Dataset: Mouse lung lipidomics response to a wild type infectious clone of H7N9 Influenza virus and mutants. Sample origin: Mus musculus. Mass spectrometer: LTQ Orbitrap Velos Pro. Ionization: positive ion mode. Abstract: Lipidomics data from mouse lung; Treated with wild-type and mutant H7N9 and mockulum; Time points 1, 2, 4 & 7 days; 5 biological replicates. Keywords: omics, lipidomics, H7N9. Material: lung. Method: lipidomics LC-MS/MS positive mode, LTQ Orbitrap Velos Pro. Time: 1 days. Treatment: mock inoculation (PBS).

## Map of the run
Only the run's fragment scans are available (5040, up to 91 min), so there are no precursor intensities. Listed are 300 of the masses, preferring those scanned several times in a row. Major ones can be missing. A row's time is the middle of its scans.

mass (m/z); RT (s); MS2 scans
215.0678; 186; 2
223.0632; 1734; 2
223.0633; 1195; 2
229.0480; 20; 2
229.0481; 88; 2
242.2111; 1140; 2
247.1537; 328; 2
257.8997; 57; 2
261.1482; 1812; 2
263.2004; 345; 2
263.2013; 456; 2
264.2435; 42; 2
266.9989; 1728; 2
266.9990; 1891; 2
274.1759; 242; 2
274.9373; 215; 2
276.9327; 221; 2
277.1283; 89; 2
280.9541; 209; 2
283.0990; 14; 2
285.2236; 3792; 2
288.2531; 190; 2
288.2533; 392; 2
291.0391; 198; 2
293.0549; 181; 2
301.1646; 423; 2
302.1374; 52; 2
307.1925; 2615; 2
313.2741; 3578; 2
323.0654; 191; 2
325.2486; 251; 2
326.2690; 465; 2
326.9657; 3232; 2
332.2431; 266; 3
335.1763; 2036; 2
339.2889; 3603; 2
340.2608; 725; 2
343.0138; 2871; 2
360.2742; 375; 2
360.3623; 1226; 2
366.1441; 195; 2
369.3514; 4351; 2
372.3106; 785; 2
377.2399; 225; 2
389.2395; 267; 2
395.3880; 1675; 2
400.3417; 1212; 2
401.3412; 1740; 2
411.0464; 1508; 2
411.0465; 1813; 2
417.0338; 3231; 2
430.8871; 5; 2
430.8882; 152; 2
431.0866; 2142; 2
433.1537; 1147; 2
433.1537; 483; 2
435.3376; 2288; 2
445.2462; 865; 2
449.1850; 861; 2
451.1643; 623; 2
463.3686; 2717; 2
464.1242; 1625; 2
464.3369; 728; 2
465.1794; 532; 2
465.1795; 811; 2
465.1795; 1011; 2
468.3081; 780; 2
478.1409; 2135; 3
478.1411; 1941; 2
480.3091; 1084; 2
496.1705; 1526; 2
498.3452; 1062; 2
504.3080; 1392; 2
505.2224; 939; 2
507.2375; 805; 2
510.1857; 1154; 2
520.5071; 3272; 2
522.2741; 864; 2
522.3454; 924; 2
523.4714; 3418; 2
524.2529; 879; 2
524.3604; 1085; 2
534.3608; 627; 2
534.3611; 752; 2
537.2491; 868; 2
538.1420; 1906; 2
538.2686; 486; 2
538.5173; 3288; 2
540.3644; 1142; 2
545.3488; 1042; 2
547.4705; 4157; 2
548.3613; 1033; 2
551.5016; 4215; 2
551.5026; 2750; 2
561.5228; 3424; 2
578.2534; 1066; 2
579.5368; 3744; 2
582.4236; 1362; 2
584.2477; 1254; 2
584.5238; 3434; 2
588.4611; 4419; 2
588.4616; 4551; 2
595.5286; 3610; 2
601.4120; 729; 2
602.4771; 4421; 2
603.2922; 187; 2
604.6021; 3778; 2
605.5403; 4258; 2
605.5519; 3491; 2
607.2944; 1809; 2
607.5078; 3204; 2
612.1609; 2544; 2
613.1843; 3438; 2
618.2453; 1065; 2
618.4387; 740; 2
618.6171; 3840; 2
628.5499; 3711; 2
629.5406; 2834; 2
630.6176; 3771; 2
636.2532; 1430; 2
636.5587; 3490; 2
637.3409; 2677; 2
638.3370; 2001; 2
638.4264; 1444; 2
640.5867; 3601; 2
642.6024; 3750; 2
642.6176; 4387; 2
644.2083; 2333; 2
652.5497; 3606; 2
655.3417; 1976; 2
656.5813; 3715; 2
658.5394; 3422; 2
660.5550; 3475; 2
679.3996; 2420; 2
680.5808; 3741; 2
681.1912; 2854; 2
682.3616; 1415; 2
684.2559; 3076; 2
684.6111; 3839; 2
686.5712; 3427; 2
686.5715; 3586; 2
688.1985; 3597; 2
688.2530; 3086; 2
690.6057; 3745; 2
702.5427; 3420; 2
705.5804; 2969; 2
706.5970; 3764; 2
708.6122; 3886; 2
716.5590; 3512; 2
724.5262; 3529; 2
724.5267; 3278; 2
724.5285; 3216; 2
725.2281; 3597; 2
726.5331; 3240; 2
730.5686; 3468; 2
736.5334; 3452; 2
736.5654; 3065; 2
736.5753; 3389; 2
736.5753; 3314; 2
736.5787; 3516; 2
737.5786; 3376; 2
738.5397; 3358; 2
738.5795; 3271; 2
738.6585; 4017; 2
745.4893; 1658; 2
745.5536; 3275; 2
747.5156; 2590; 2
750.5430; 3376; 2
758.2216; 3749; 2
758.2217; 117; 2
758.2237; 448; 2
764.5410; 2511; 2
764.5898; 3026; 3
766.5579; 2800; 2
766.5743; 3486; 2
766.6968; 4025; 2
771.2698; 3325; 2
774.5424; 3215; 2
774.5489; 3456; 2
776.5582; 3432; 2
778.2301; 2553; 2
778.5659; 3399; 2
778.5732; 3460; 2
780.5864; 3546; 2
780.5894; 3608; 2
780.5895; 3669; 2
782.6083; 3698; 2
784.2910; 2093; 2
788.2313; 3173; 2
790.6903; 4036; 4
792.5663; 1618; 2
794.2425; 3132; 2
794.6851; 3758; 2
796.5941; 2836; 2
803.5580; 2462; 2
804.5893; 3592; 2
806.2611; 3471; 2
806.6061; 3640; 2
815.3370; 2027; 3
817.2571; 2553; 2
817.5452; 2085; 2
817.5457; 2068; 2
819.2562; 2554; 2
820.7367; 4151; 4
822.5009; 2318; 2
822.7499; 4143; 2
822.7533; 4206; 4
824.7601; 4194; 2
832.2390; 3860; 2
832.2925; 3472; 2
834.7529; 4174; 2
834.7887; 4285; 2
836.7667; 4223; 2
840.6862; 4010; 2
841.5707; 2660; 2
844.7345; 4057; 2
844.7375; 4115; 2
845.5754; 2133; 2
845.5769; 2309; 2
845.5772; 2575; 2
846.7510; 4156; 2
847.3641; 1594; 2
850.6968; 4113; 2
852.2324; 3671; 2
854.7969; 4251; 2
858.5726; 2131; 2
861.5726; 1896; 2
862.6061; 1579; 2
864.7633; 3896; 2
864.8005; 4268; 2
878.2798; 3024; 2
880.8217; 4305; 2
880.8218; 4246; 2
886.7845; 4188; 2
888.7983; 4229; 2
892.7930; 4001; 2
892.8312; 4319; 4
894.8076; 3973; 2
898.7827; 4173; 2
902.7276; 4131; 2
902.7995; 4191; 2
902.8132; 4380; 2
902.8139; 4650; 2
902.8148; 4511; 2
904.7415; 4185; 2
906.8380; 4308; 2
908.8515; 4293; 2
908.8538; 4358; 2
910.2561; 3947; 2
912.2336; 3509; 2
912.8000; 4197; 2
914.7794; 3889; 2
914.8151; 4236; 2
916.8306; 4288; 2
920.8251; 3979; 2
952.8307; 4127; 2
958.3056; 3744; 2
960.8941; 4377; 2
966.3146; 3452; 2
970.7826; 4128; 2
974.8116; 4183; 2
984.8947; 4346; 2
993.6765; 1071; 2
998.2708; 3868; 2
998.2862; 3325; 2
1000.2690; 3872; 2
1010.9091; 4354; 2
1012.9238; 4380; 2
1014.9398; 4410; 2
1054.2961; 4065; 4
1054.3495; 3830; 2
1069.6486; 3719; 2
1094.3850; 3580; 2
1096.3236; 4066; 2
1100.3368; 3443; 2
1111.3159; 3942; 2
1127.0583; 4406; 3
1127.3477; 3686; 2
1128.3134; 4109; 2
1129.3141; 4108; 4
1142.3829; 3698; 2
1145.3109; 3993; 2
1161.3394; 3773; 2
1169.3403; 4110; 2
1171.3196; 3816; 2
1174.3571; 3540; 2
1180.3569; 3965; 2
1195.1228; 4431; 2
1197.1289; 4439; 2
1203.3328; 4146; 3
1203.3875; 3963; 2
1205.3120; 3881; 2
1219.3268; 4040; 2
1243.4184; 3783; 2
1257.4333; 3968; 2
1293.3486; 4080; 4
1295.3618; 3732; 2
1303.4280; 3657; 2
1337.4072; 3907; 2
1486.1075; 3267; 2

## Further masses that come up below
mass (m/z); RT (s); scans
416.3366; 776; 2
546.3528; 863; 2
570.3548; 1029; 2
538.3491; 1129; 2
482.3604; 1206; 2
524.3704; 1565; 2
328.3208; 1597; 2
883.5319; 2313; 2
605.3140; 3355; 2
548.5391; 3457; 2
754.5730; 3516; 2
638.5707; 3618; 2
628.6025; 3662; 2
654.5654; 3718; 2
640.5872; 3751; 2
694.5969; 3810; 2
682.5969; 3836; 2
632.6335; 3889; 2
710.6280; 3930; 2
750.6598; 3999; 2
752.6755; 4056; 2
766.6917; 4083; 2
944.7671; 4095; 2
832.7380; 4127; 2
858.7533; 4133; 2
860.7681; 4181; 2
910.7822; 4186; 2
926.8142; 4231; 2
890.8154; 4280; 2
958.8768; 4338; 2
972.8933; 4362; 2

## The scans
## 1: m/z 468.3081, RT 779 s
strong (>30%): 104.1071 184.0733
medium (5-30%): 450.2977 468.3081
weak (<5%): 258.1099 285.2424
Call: Fragments are those of a lysophosphatidylcholine. Mass fits LPC 14:0, C22H46NO7P, as [M+H]+.
Peak formulas, by exact mass: 104.1071 = C5H14NO+ | 184.0733 = C5H15NO4P+ | 450.2977 = C22H45NO6P+ | 468.3081 = C22H47NO7P+ precursor

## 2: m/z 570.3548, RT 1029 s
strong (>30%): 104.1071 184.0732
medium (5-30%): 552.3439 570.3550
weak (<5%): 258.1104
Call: [M+H]+ of LPC 22:5, C30H52NO7P (rule-based lipid annotation).
Peak formulas, by exact mass: 104.1071 = C5H14NO+ | 184.0732 = C5H15NO4P+ | 552.3439 = C30H51NO6P+ | 570.3550 = C30H53NO7P+ precursor

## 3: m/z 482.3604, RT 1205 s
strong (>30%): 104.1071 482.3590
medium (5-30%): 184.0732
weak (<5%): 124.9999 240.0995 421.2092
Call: [M+H]+ of LPC O-16:0, C24H52NO6P; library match, given at the level the spectrum supports. The isomer PC O-16:0 fits about as well. Class: ether lysophosphatidylcholine.
Peak formulas, by exact mass: 104.1071 = C5H14NO+ | 124.9999 = C2H6O4P+ | 184.0732 = C5H15NO4P+ | 240.0995 = C8H19NO5P+ | 482.3590 = C24H53NO6P+ precursor

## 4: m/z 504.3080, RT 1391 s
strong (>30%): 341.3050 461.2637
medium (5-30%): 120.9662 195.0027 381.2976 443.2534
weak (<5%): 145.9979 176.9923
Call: Lipid LPE 18:0 (C23H48NO7P, [M+Na]+); chains and positions are not fixed.
Peak formulas, by exact mass: 195.0027 = C3H9NaO6P+ | 341.3050 = C21H41O3+ | 381.2976 = C21H42NaO4+ | 443.2534 = C21H41NaO6P+ | 461.2637 = C21H43NaO7P+

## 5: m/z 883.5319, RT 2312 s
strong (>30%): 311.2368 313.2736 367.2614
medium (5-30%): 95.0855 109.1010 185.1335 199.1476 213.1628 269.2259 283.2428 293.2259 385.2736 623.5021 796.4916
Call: Lipid PI 38:6 (C47H79O13P, [M+H]+); chains and positions are not fixed.
Peak formulas, by exact mass: 95.0855 = C7H11+ | 109.1010 = C8H13+ | 185.1335 = C14H17+ | 199.1476 = C15H19+ | 269.2259 = C20H29+ | 283.2428 = C21H31+ | 293.2259 = C22H29+ | 311.2368 = C22H31O+ | 313.2736 = C19H37O3+ | 367.2614 = C18H40O5P+ | 385.2736 = C25H37O3+ | 796.4916 = C43H73O11P+•

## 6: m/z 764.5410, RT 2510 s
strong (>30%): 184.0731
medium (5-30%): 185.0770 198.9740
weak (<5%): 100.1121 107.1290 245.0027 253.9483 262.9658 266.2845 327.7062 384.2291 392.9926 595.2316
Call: Probably PS 34:0, C40H78NO10P, as [M+H]+.
Peak formulas, by exact mass: 184.0731 = C5H15NO4P+ | 384.2291 = C20H35NO4P+

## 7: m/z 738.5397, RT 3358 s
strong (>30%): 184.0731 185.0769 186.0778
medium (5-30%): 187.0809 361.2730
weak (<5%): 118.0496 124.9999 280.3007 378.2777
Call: ether phosphatidylcholine; PC O-34:5; C42H76NO7P; [M+H]+.
Peak formulas, by exact mass: 118.0496 = C4H8NO3+ | 184.0731 = C5H15NO4P+ | 280.3007 = C19H38N+ | 361.2730 = C23H37O3+

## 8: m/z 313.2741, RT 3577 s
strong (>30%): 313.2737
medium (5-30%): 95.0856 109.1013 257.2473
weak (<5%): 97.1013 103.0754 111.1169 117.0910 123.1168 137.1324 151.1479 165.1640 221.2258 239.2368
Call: Probably MG 16:0, C19H38O4, as [M+H-H2O]+.
Peak formulas, by exact mass: 95.0856 = C7H11+ | 97.1013 = C7H13+ | 103.0754 = C5H11O2+ | 109.1013 = C8H13+ | 111.1169 = C8H15+ | 117.0910 = C6H13O2+ | 123.1168 = C9H15+ | 137.1324 = C10H17+ | 151.1479 = C11H19+ | 165.1640 = C12H21+ | 221.2258 = C16H29+ | 239.2368 = C16H31O+ | 257.2473 = C16H33O2+ | 313.2737 = C19H37O3+ precursor

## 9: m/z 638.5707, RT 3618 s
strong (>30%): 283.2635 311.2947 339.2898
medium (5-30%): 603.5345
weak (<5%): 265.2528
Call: Fragments are those of a diacylglycerol. Mass fits DG 18:1_18:1, C39H72O5, as [M+NH4]+. Double-bond positions are not determined.
Peak formulas, by exact mass: 265.2528 = C18H33O+ | 283.2635 = C18H35O2+ | 311.2947 = C20H39O2+ | 339.2898 = C21H39O3+ | 603.5345 = C39H71O4+

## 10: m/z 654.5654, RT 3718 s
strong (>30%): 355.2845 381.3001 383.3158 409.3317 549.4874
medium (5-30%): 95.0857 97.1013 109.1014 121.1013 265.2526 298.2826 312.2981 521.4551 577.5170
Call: Level 3: TG 36:1 | C39H72O6 | [M+NH4]+.
Peak formulas, by exact mass: 95.0857 = C7H11+ | 97.1013 = C7H13+ | 109.1014 = C8H13+ | 121.1013 = C9H13+ | 265.2526 = C18H33O+ | 355.2845 = C21H39O4+ | 381.3001 = C23H41O4+ | 383.3158 = C23H43O4+ | 409.3317 = C25H45O4+ | 521.4551 = C33H61O4+ | 549.4874 = C35H65O4+ | 577.5170 = C37H69O4+

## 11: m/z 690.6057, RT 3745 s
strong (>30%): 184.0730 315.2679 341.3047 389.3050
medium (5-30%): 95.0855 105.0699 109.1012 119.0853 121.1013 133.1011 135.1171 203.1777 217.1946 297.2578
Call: [M+NH4]+ of DG 18:0_22:4, C43H76O5 (rule-based lipid annotation). Double-bond positions are not determined.
Peak formulas, by exact mass: 95.0855 = C7H11+ | 105.0699 = C8H9+ | 109.1012 = C8H13+ | 119.0853 = C9H11+ | 121.1013 = C9H13+ | 133.1011 = C10H13+ | 135.1171 = C10H15+ | 217.1946 = C16H25+ | 297.2578 = C22H33+ | 315.2679 = C22H35O+ | 341.3047 = C21H41O3+ | 389.3050 = C25H41O3+

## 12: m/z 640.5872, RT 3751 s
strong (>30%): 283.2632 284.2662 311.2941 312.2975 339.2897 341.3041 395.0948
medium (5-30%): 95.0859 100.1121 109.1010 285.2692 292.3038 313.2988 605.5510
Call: The fragments point to diacylglycerol: DG 18:0_18:1, C39H74O5, [M+NH4]+.
Peak formulas, by exact mass: 95.0859 = C7H11+ | 100.1121 = C6H14N+ | 109.1010 = C8H13+ | 283.2632 = C18H35O2+ | 311.2941 = C20H39O2+ | 339.2897 = C21H39O3+ | 341.3041 = C21H41O3+ | 605.5510 = C39H73O4+

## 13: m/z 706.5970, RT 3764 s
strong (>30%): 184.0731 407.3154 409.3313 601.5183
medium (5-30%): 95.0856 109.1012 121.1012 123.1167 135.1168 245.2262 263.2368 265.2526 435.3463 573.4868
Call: Lipid: TG 40:3 (C43H76O6, [M+NH4]+).
Peak formulas, by exact mass: 95.0856 = C7H11+ | 109.1012 = C8H13+ | 121.1012 = C9H13+ | 123.1167 = C9H15+ | 135.1168 = C10H15+ | 245.2262 = C18H29+ | 263.2368 = C18H31O+ | 265.2526 = C18H33O+ | 407.3154 = C25H43O4+ | 409.3313 = C25H45O4+ | 435.3463 = C27H47O4+ | 573.4868 = C37H65O4+ | 601.5183 = C39H69O4+

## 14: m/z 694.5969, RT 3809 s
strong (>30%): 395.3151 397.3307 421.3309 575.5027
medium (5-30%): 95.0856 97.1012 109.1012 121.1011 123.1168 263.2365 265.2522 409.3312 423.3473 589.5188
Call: triacylglycerol; TG 39:2; C42H76O6; [M+NH4]+.
Peak formulas, by exact mass: 95.0856 = C7H11+ | 97.1012 = C7H13+ | 109.1012 = C8H13+ | 121.1011 = C9H13+ | 123.1168 = C9H15+ | 263.2365 = C18H31O+ | 265.2522 = C18H33O+ | 395.3151 = C24H43O4+ | 397.3307 = C24H45O4+ | 409.3312 = C25H45O4+ | 421.3309 = C26H45O4+ | 423.3473 = C26H47O4+ | 575.5027 = C37H67O4+ | 589.5188 = C38H69O4+

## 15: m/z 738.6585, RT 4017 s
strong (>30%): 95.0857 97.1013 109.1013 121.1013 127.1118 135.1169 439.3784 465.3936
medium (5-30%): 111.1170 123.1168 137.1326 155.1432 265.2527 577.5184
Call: Lipid: TG 42:1 (C45H84O6, [M+NH4]+). Only the total of carbons and double bonds is known.
Peak formulas, by exact mass: 95.0857 = C7H11+ | 97.1013 = C7H13+ | 109.1013 = C8H13+ | 111.1170 = C8H15+ | 121.1013 = C9H13+ | 123.1168 = C9H15+ | 127.1118 = C8H15O+ | 135.1169 = C10H15+ | 137.1326 = C10H17+ | 155.1432 = C10H19O+ | 265.2527 = C18H33O+ | 439.3784 = C27H51O4+ | 465.3936 = C29H53O4+ | 577.5184 = C37H69O4+

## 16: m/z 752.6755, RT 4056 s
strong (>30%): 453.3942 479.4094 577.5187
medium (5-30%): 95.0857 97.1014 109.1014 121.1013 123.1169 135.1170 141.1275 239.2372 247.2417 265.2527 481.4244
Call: [M+NH4]+ of TG 43:1, C46H86O6 (rule-based lipid annotation).
Peak formulas, by exact mass: 95.0857 = C7H11+ | 97.1014 = C7H13+ | 109.1014 = C8H13+ | 121.1013 = C9H13+ | 123.1169 = C9H15+ | 135.1170 = C10H15+ | 141.1275 = C9H17O+ | 239.2372 = C16H31O+ | 247.2417 = C18H31+ | 265.2527 = C18H33O+ | 453.3942 = C28H53O4+ | 479.4094 = C30H55O4+ | 481.4244 = C30H57O4+ | 577.5187 = C37H69O4+

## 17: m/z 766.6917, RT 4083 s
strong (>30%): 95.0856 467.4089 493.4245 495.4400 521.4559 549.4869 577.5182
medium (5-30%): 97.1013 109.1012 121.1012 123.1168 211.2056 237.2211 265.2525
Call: triacylglycerol; TG 44:1; C47H88O6; [M+NH4]+.
Peak formulas, by exact mass: 95.0856 = C7H11+ | 97.1013 = C7H13+ | 109.1012 = C8H13+ | 121.1012 = C9H13+ | 123.1168 = C9H15+ | 211.2056 = C14H27O+ | 237.2211 = C16H29O+ | 265.2525 = C18H33O+ | 467.4089 = C29H55O4+ | 493.4245 = C31H57O4+ | 495.4400 = C31H59O4+ | 521.4559 = C33H61O4+ | 549.4869 = C35H65O4+ | 577.5182 = C37H69O4+

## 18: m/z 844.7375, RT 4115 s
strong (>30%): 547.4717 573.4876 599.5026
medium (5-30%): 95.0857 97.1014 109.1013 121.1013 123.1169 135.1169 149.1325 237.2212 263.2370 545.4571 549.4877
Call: Lipid: TG 50:4 (C53H94O6, [M+NH4]+).
Peak formulas, by exact mass: 95.0857 = C7H11+ | 97.1014 = C7H13+ | 109.1013 = C8H13+ | 121.1013 = C9H13+ | 123.1169 = C9H15+ | 135.1169 = C10H15+ | 149.1325 = C11H17+ | 237.2212 = C16H29O+ | 263.2370 = C18H31O+ | 545.4571 = C35H61O4+ | 547.4717 = C35H63O4+ | 549.4877 = C35H65O4+ | 573.4876 = C37H65O4+ | 599.5026 = C39H67O4+

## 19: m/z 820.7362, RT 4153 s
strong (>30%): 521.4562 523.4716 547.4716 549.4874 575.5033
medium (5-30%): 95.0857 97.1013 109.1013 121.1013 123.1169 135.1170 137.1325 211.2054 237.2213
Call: triacylglycerol; TG 48:2; C51H94O6; [M+NH4]+. Sum composition; the individual chains are not resolved.
Peak formulas, by exact mass: 95.0857 = C7H11+ | 97.1013 = C7H13+ | 109.1013 = C8H13+ | 121.1013 = C9H13+ | 123.1169 = C9H15+ | 135.1170 = C10H15+ | 137.1325 = C10H17+ | 211.2054 = C14H27O+ | 237.2213 = C16H29O+ | 521.4562 = C33H61O4+ | 523.4716 = C33H63O4+ | 547.4716 = C35H63O4+ | 549.4874 = C35H65O4+ | 575.5033 = C37H67O4+

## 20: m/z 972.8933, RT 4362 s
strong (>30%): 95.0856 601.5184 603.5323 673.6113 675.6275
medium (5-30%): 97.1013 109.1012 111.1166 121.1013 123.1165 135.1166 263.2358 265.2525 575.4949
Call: [M+NH4]+ of TG 59:3, C62H114O6 (rule-based lipid annotation).
Peak formulas, by exact mass: 95.0856 = C7H11+ | 97.1013 = C7H13+ | 109.1012 = C8H13+ | 111.1166 = C8H15+ | 121.1013 = C9H13+ | 123.1165 = C9H15+ | 135.1166 = C10H15+ | 265.2525 = C18H33O+ | 601.5184 = C39H69O4+ | 603.5323 = C39H71O4+ | 673.6113 = C44H81O4+ | 675.6275 = C44H83O4+

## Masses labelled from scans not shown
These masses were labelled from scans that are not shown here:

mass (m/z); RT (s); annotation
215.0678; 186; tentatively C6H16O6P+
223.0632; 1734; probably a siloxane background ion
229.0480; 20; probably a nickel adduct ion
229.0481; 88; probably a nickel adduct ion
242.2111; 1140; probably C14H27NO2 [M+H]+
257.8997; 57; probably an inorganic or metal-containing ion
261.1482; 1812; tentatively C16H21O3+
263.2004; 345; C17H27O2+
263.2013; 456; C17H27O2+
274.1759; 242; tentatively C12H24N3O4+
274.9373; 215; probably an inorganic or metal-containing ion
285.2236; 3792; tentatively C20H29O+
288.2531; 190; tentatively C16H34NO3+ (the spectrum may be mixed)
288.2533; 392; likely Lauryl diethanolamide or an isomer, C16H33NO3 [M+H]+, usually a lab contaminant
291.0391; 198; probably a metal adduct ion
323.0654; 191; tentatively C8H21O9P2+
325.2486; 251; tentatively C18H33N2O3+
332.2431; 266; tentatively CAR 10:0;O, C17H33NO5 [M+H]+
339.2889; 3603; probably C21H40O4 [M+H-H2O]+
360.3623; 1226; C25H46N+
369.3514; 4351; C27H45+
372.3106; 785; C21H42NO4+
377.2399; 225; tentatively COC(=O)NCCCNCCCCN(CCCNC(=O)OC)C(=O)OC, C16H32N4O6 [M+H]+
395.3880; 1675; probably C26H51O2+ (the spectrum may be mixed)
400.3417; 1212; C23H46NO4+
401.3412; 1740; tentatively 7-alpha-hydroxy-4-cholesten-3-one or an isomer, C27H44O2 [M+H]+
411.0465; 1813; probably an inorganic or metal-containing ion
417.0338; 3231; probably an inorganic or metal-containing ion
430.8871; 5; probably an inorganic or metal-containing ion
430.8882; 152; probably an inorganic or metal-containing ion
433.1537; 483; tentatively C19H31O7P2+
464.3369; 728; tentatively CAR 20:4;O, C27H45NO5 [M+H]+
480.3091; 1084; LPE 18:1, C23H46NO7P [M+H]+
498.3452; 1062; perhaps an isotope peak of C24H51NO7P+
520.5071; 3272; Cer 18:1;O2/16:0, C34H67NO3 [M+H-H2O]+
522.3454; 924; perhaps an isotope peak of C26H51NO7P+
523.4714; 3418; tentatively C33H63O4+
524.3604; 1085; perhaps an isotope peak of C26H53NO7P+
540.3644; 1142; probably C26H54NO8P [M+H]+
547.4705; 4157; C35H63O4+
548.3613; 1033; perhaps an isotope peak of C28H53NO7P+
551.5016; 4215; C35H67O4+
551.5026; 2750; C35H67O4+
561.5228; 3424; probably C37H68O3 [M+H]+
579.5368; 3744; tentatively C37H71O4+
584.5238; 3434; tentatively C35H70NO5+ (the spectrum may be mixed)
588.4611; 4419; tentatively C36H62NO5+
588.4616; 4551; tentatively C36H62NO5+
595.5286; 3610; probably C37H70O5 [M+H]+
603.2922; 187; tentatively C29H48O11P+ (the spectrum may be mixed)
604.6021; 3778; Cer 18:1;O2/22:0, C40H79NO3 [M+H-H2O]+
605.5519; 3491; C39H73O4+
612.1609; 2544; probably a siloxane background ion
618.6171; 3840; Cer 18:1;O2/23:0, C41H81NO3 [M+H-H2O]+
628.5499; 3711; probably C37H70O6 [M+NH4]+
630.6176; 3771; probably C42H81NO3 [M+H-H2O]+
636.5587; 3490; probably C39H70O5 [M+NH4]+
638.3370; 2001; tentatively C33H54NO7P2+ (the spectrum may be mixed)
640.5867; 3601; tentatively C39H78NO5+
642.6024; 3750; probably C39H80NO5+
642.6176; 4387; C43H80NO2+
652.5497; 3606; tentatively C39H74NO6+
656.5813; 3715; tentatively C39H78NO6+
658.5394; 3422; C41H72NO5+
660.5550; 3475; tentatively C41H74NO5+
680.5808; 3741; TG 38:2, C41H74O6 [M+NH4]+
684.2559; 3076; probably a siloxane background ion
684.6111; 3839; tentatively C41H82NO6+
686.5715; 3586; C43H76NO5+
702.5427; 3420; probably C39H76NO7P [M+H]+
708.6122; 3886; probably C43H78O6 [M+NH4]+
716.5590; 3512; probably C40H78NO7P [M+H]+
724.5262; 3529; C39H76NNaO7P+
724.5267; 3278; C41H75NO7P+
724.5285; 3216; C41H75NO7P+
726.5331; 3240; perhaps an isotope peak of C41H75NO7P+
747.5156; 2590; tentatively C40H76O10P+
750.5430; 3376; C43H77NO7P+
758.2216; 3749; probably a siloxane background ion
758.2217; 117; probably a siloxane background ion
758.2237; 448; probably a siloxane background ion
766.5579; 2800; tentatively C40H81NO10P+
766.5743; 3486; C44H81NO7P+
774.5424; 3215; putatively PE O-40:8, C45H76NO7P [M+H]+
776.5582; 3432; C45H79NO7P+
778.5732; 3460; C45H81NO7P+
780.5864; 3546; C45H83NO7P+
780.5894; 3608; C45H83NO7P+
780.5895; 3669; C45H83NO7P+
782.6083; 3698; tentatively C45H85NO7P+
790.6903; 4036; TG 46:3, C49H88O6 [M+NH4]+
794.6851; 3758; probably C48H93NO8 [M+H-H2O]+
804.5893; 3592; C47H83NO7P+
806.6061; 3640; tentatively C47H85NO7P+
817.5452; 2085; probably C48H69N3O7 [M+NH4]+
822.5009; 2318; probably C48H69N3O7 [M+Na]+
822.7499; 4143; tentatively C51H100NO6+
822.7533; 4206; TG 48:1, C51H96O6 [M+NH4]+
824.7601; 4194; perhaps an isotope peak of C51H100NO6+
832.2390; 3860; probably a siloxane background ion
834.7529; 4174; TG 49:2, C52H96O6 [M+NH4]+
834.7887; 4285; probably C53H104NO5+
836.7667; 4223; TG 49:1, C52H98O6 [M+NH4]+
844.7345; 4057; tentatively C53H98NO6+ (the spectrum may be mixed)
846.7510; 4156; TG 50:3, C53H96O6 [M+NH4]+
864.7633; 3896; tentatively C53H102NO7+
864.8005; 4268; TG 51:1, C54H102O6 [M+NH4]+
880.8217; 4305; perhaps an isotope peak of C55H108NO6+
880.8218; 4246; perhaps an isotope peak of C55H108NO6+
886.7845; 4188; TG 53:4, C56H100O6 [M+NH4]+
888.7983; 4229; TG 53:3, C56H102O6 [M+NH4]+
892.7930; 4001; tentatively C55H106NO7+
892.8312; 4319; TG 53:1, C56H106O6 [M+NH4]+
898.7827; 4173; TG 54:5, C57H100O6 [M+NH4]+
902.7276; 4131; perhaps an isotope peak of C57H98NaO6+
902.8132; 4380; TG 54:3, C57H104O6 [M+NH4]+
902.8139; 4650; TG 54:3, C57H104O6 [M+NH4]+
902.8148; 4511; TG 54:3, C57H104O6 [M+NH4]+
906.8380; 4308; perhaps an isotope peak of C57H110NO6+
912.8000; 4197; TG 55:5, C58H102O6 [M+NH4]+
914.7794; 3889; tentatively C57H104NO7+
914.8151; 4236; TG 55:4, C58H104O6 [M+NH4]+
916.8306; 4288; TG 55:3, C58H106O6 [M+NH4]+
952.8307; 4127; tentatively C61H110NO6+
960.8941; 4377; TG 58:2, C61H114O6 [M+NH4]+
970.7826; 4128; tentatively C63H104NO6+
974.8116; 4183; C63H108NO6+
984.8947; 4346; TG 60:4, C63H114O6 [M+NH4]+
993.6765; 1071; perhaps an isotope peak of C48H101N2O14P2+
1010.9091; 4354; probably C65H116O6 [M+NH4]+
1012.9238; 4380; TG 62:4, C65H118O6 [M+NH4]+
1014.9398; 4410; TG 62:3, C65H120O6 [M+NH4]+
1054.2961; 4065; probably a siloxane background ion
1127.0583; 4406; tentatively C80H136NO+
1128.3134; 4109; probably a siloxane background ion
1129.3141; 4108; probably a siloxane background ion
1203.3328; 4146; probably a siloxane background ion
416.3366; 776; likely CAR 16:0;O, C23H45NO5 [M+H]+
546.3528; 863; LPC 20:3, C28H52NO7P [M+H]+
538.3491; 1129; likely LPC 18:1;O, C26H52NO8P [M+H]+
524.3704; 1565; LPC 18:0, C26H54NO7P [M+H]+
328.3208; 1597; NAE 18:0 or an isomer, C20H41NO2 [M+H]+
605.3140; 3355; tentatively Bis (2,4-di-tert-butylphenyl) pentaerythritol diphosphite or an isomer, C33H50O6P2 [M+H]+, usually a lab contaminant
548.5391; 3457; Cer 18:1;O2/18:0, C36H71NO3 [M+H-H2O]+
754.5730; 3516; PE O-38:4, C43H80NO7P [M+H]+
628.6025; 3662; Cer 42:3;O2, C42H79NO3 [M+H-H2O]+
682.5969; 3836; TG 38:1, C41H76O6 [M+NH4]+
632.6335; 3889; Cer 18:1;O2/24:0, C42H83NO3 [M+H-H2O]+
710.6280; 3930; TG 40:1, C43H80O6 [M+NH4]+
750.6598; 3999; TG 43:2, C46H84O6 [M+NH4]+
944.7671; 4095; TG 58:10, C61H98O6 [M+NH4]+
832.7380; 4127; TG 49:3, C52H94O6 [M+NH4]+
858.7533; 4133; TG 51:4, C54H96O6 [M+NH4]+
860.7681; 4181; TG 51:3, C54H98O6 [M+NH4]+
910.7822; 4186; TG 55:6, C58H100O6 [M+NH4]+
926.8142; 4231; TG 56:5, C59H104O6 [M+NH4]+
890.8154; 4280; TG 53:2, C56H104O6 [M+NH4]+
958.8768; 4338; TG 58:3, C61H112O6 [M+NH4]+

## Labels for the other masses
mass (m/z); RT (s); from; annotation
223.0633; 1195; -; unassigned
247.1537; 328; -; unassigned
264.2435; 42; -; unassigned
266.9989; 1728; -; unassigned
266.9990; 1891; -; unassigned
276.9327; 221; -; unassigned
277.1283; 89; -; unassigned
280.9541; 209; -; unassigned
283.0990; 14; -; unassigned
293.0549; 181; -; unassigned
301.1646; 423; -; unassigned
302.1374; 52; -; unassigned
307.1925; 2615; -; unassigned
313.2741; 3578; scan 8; likely MG 16:0, C19H38O4 [M+H-H2O]+
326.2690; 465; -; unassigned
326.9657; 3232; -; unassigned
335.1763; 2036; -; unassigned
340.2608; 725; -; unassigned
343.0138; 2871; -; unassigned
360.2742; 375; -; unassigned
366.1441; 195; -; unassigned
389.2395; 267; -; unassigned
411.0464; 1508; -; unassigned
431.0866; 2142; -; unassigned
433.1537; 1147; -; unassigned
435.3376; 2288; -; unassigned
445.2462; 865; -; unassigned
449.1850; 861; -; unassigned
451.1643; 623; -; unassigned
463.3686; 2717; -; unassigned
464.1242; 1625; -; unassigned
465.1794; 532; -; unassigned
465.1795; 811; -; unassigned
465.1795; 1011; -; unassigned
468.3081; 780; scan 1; LPC 14:0, C22H46NO7P [M+H]+
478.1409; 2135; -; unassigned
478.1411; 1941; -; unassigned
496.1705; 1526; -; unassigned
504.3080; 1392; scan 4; LPE 18:0, C23H48NO7P [M+Na]+
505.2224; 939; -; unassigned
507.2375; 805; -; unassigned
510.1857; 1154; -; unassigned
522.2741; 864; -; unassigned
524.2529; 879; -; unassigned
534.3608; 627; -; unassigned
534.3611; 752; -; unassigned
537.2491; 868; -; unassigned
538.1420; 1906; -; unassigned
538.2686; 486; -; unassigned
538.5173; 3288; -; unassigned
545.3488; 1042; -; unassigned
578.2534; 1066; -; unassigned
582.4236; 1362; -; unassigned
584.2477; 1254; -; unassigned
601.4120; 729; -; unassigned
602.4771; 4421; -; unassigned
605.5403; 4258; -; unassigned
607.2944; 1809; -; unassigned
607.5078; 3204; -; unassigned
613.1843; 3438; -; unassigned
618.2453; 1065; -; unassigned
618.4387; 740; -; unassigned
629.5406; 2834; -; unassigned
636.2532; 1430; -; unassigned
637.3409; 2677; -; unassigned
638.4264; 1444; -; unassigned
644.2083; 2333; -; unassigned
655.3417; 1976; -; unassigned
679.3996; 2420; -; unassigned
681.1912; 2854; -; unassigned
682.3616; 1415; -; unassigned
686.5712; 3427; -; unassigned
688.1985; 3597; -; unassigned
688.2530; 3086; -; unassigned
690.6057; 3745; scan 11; DG 18:0_22:4, C43H76O5 [M+NH4]+
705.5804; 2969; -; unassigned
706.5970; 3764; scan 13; TG 40:3, C43H76O6 [M+NH4]+
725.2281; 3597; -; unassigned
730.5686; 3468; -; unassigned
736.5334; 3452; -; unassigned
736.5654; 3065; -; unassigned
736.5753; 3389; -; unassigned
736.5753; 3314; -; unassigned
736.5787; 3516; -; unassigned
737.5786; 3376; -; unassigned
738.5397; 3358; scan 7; PC O-34:5, C42H76NO7P [M+H]+
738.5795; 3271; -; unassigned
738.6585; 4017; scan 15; TG 42:1, C45H84O6 [M+NH4]+
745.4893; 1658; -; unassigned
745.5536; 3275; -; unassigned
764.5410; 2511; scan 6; likely PS 34:0, C40H78NO10P [M+H]+
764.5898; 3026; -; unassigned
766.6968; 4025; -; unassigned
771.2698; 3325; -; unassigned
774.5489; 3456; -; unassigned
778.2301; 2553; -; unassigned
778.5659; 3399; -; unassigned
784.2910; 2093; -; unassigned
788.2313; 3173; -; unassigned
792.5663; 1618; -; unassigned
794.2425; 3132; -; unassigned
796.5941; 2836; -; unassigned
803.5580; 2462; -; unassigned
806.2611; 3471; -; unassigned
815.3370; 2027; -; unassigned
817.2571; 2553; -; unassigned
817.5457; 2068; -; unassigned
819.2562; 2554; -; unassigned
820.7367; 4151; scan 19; TG 48:2, C51H94O6 [M+NH4]+
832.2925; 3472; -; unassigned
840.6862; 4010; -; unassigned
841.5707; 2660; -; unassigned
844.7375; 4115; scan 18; TG 50:4, C53H94O6 [M+NH4]+
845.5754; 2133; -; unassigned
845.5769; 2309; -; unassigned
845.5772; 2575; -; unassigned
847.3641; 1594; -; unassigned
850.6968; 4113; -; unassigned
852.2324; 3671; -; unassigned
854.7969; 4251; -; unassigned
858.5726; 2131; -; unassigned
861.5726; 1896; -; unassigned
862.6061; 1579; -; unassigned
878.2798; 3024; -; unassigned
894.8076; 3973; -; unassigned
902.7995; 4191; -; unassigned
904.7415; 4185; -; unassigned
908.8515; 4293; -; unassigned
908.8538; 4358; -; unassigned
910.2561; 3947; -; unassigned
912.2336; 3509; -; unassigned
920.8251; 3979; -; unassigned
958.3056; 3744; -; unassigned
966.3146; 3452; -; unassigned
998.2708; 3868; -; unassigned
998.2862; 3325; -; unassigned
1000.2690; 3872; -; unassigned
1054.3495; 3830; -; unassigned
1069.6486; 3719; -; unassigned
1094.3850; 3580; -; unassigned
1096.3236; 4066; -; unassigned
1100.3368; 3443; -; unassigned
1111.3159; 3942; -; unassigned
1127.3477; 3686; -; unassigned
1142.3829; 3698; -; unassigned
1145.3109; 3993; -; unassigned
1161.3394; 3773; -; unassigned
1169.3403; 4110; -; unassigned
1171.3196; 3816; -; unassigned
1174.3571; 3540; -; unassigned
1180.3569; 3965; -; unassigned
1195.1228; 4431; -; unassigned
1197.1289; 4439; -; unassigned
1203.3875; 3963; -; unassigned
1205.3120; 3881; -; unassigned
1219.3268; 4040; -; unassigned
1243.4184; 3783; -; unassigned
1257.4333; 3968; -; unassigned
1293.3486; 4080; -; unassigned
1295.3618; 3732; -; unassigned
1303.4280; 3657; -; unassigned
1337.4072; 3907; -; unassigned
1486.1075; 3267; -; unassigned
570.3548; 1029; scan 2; LPC 22:5, C30H52NO7P [M+H]+
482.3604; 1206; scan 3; putatively LPC O-16:0 or an isomer, C24H52NO6P [M+H]+
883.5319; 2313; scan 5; PI 38:6, C47H79O13P [M+H]+
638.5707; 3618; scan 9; DG 18:1_18:1, C39H72O5 [M+NH4]+
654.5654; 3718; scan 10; TG 36:1, C39H72O6 [M+NH4]+
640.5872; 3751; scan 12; DG 18:0_18:1, C39H74O5 [M+NH4]+
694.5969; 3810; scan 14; TG 39:2, C42H76O6 [M+NH4]+
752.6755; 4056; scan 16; TG 43:1, C46H86O6 [M+NH4]+
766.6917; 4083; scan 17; TG 44:1, C47H88O6 [M+NH4]+
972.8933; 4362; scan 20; TG 59:3, C62H114O6 [M+NH4]+

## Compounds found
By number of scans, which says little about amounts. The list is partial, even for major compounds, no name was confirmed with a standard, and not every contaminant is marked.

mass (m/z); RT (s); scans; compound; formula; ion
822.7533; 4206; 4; TG 48:1; C51H96O6; [M+NH4]+
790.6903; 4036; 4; TG 46:3; C49H88O6; [M+NH4]+
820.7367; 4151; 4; TG 48:2; C51H94O6; [M+NH4]+
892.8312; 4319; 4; TG 53:1; C56H106O6; [M+NH4]+
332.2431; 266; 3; tentatively CAR 10:0;O; C17H33NO5; [M+H]+
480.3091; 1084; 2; LPE 18:1; C23H46NO7P; [M+H]+
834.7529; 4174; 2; TG 49:2; C52H96O6; [M+NH4]+
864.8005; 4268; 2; TG 51:1; C54H102O6; [M+NH4]+
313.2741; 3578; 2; likely MG 16:0; C19H38O4; [M+H-H2O]+
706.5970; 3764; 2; TG 40:3; C43H76O6; [M+NH4]+
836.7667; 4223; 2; TG 49:1; C52H98O6; [M+NH4]+
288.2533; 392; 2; likely Lauryl diethanolamide or an isomer, usually a lab contaminant; C16H33NO3; [M+H]+
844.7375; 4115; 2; TG 50:4; C53H94O6; [M+NH4]+
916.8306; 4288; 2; TG 55:3; C58H106O6; [M+NH4]+
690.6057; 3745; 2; DG 18:0_22:4; C43H76O5; [M+NH4]+
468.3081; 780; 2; LPC 14:0; C22H46NO7P; [M+H]+
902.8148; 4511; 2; TG 54:3; C57H104O6; [M+NH4]+
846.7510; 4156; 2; TG 50:3; C53H96O6; [M+NH4]+
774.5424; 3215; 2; putatively PE O-40:8; C45H76NO7P; [M+H]+
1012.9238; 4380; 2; TG 62:4; C65H118O6; [M+NH4]+
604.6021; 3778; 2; Cer 18:1;O2/22:0; C40H79NO3; [M+H-H2O]+
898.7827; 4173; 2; TG 54:5; C57H100O6; [M+NH4]+
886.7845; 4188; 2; TG 53:4; C56H100O6; [M+NH4]+
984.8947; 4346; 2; TG 60:4; C63H114O6; [M+NH4]+
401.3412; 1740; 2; tentatively 7-alpha-hydroxy-4-cholesten-3-one or an isomer; C27H44O2; [M+H]+
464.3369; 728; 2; tentatively CAR 20:4;O; C27H45NO5; [M+H]+
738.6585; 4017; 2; TG 42:1; C45H84O6; [M+NH4]+
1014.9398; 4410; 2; TG 62:3; C65H120O6; [M+NH4]+
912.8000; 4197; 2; TG 55:5; C58H102O6; [M+NH4]+
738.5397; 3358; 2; PC O-34:5; C42H76NO7P; [M+H]+
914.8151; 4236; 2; TG 55:4; C58H104O6; [M+NH4]+
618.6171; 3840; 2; Cer 18:1;O2/23:0; C41H81NO3; [M+H-H2O]+
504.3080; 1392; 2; LPE 18:0; C23H48NO7P; [M+Na]+
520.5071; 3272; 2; Cer 18:1;O2/16:0; C34H67NO3; [M+H-H2O]+
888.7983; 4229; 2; TG 53:3; C56H102O6; [M+NH4]+
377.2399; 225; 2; tentatively COC(=O)NCCCNCCCCN(CCCNC(=O)OC)C(=O)OC; C16H32N4O6; [M+H]+
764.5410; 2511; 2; likely PS 34:0; C40H78NO10P; [M+H]+
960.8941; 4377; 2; TG 58:2; C61H114O6; [M+NH4]+
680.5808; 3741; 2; TG 38:2; C41H74O6; [M+NH4]+
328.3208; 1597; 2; NAE 18:0 or an isomer; C20H41NO2; [M+H]+
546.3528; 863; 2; LPC 20:3; C28H52NO7P; [M+H]+
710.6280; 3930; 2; TG 40:1; C43H80O6; [M+NH4]+
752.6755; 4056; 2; TG 43:1; C46H86O6; [M+NH4]+
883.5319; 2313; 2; PI 38:6; C47H79O13P; [M+H]+
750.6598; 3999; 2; TG 43:2; C46H84O6; [M+NH4]+
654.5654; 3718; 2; TG 36:1; C39H72O6; [M+NH4]+
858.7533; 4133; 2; TG 51:4; C54H96O6; [M+NH4]+
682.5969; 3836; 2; TG 38:1; C41H76O6; [M+NH4]+
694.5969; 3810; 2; TG 39:2; C42H76O6; [M+NH4]+
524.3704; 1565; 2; LPC 18:0; C26H54NO7P; [M+H]+
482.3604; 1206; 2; putatively LPC O-16:0 or an isomer; C24H52NO6P; [M+H]+
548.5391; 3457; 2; Cer 18:1;O2/18:0; C36H71NO3; [M+H-H2O]+
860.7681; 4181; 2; TG 51:3; C54H98O6; [M+NH4]+
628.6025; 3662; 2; Cer 42:3;O2; C42H79NO3; [M+H-H2O]+
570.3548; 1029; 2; LPC 22:5; C30H52NO7P; [M+H]+
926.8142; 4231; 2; TG 56:5; C59H104O6; [M+NH4]+
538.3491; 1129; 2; likely LPC 18:1;O; C26H52NO8P; [M+H]+
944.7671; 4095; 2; TG 58:10; C61H98O6; [M+NH4]+
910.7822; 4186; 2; TG 55:6; C58H100O6; [M+NH4]+
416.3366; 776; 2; likely CAR 16:0;O; C23H45NO5; [M+H]+
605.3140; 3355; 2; tentatively Bis (2,4-di-tert-butylphenyl) pentaerythritol diphosphite or an isomer, usually a lab contaminant; C33H50O6P2; [M+H]+
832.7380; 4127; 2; TG 49:3; C52H94O6; [M+NH4]+
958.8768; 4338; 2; TG 58:3; C61H112O6; [M+NH4]+
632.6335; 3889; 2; Cer 18:1;O2/24:0; C42H83NO3; [M+H-H2O]+
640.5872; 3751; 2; DG 18:0_18:1; C39H74O5; [M+NH4]+
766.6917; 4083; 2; TG 44:1; C47H88O6; [M+NH4]+
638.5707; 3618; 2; DG 18:1_18:1; C39H72O5; [M+NH4]+
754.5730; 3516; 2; PE O-38:4; C43H80NO7P; [M+H]+
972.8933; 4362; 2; TG 59:3; C62H114O6; [M+NH4]+
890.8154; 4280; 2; TG 53:2; C56H104O6; [M+NH4]+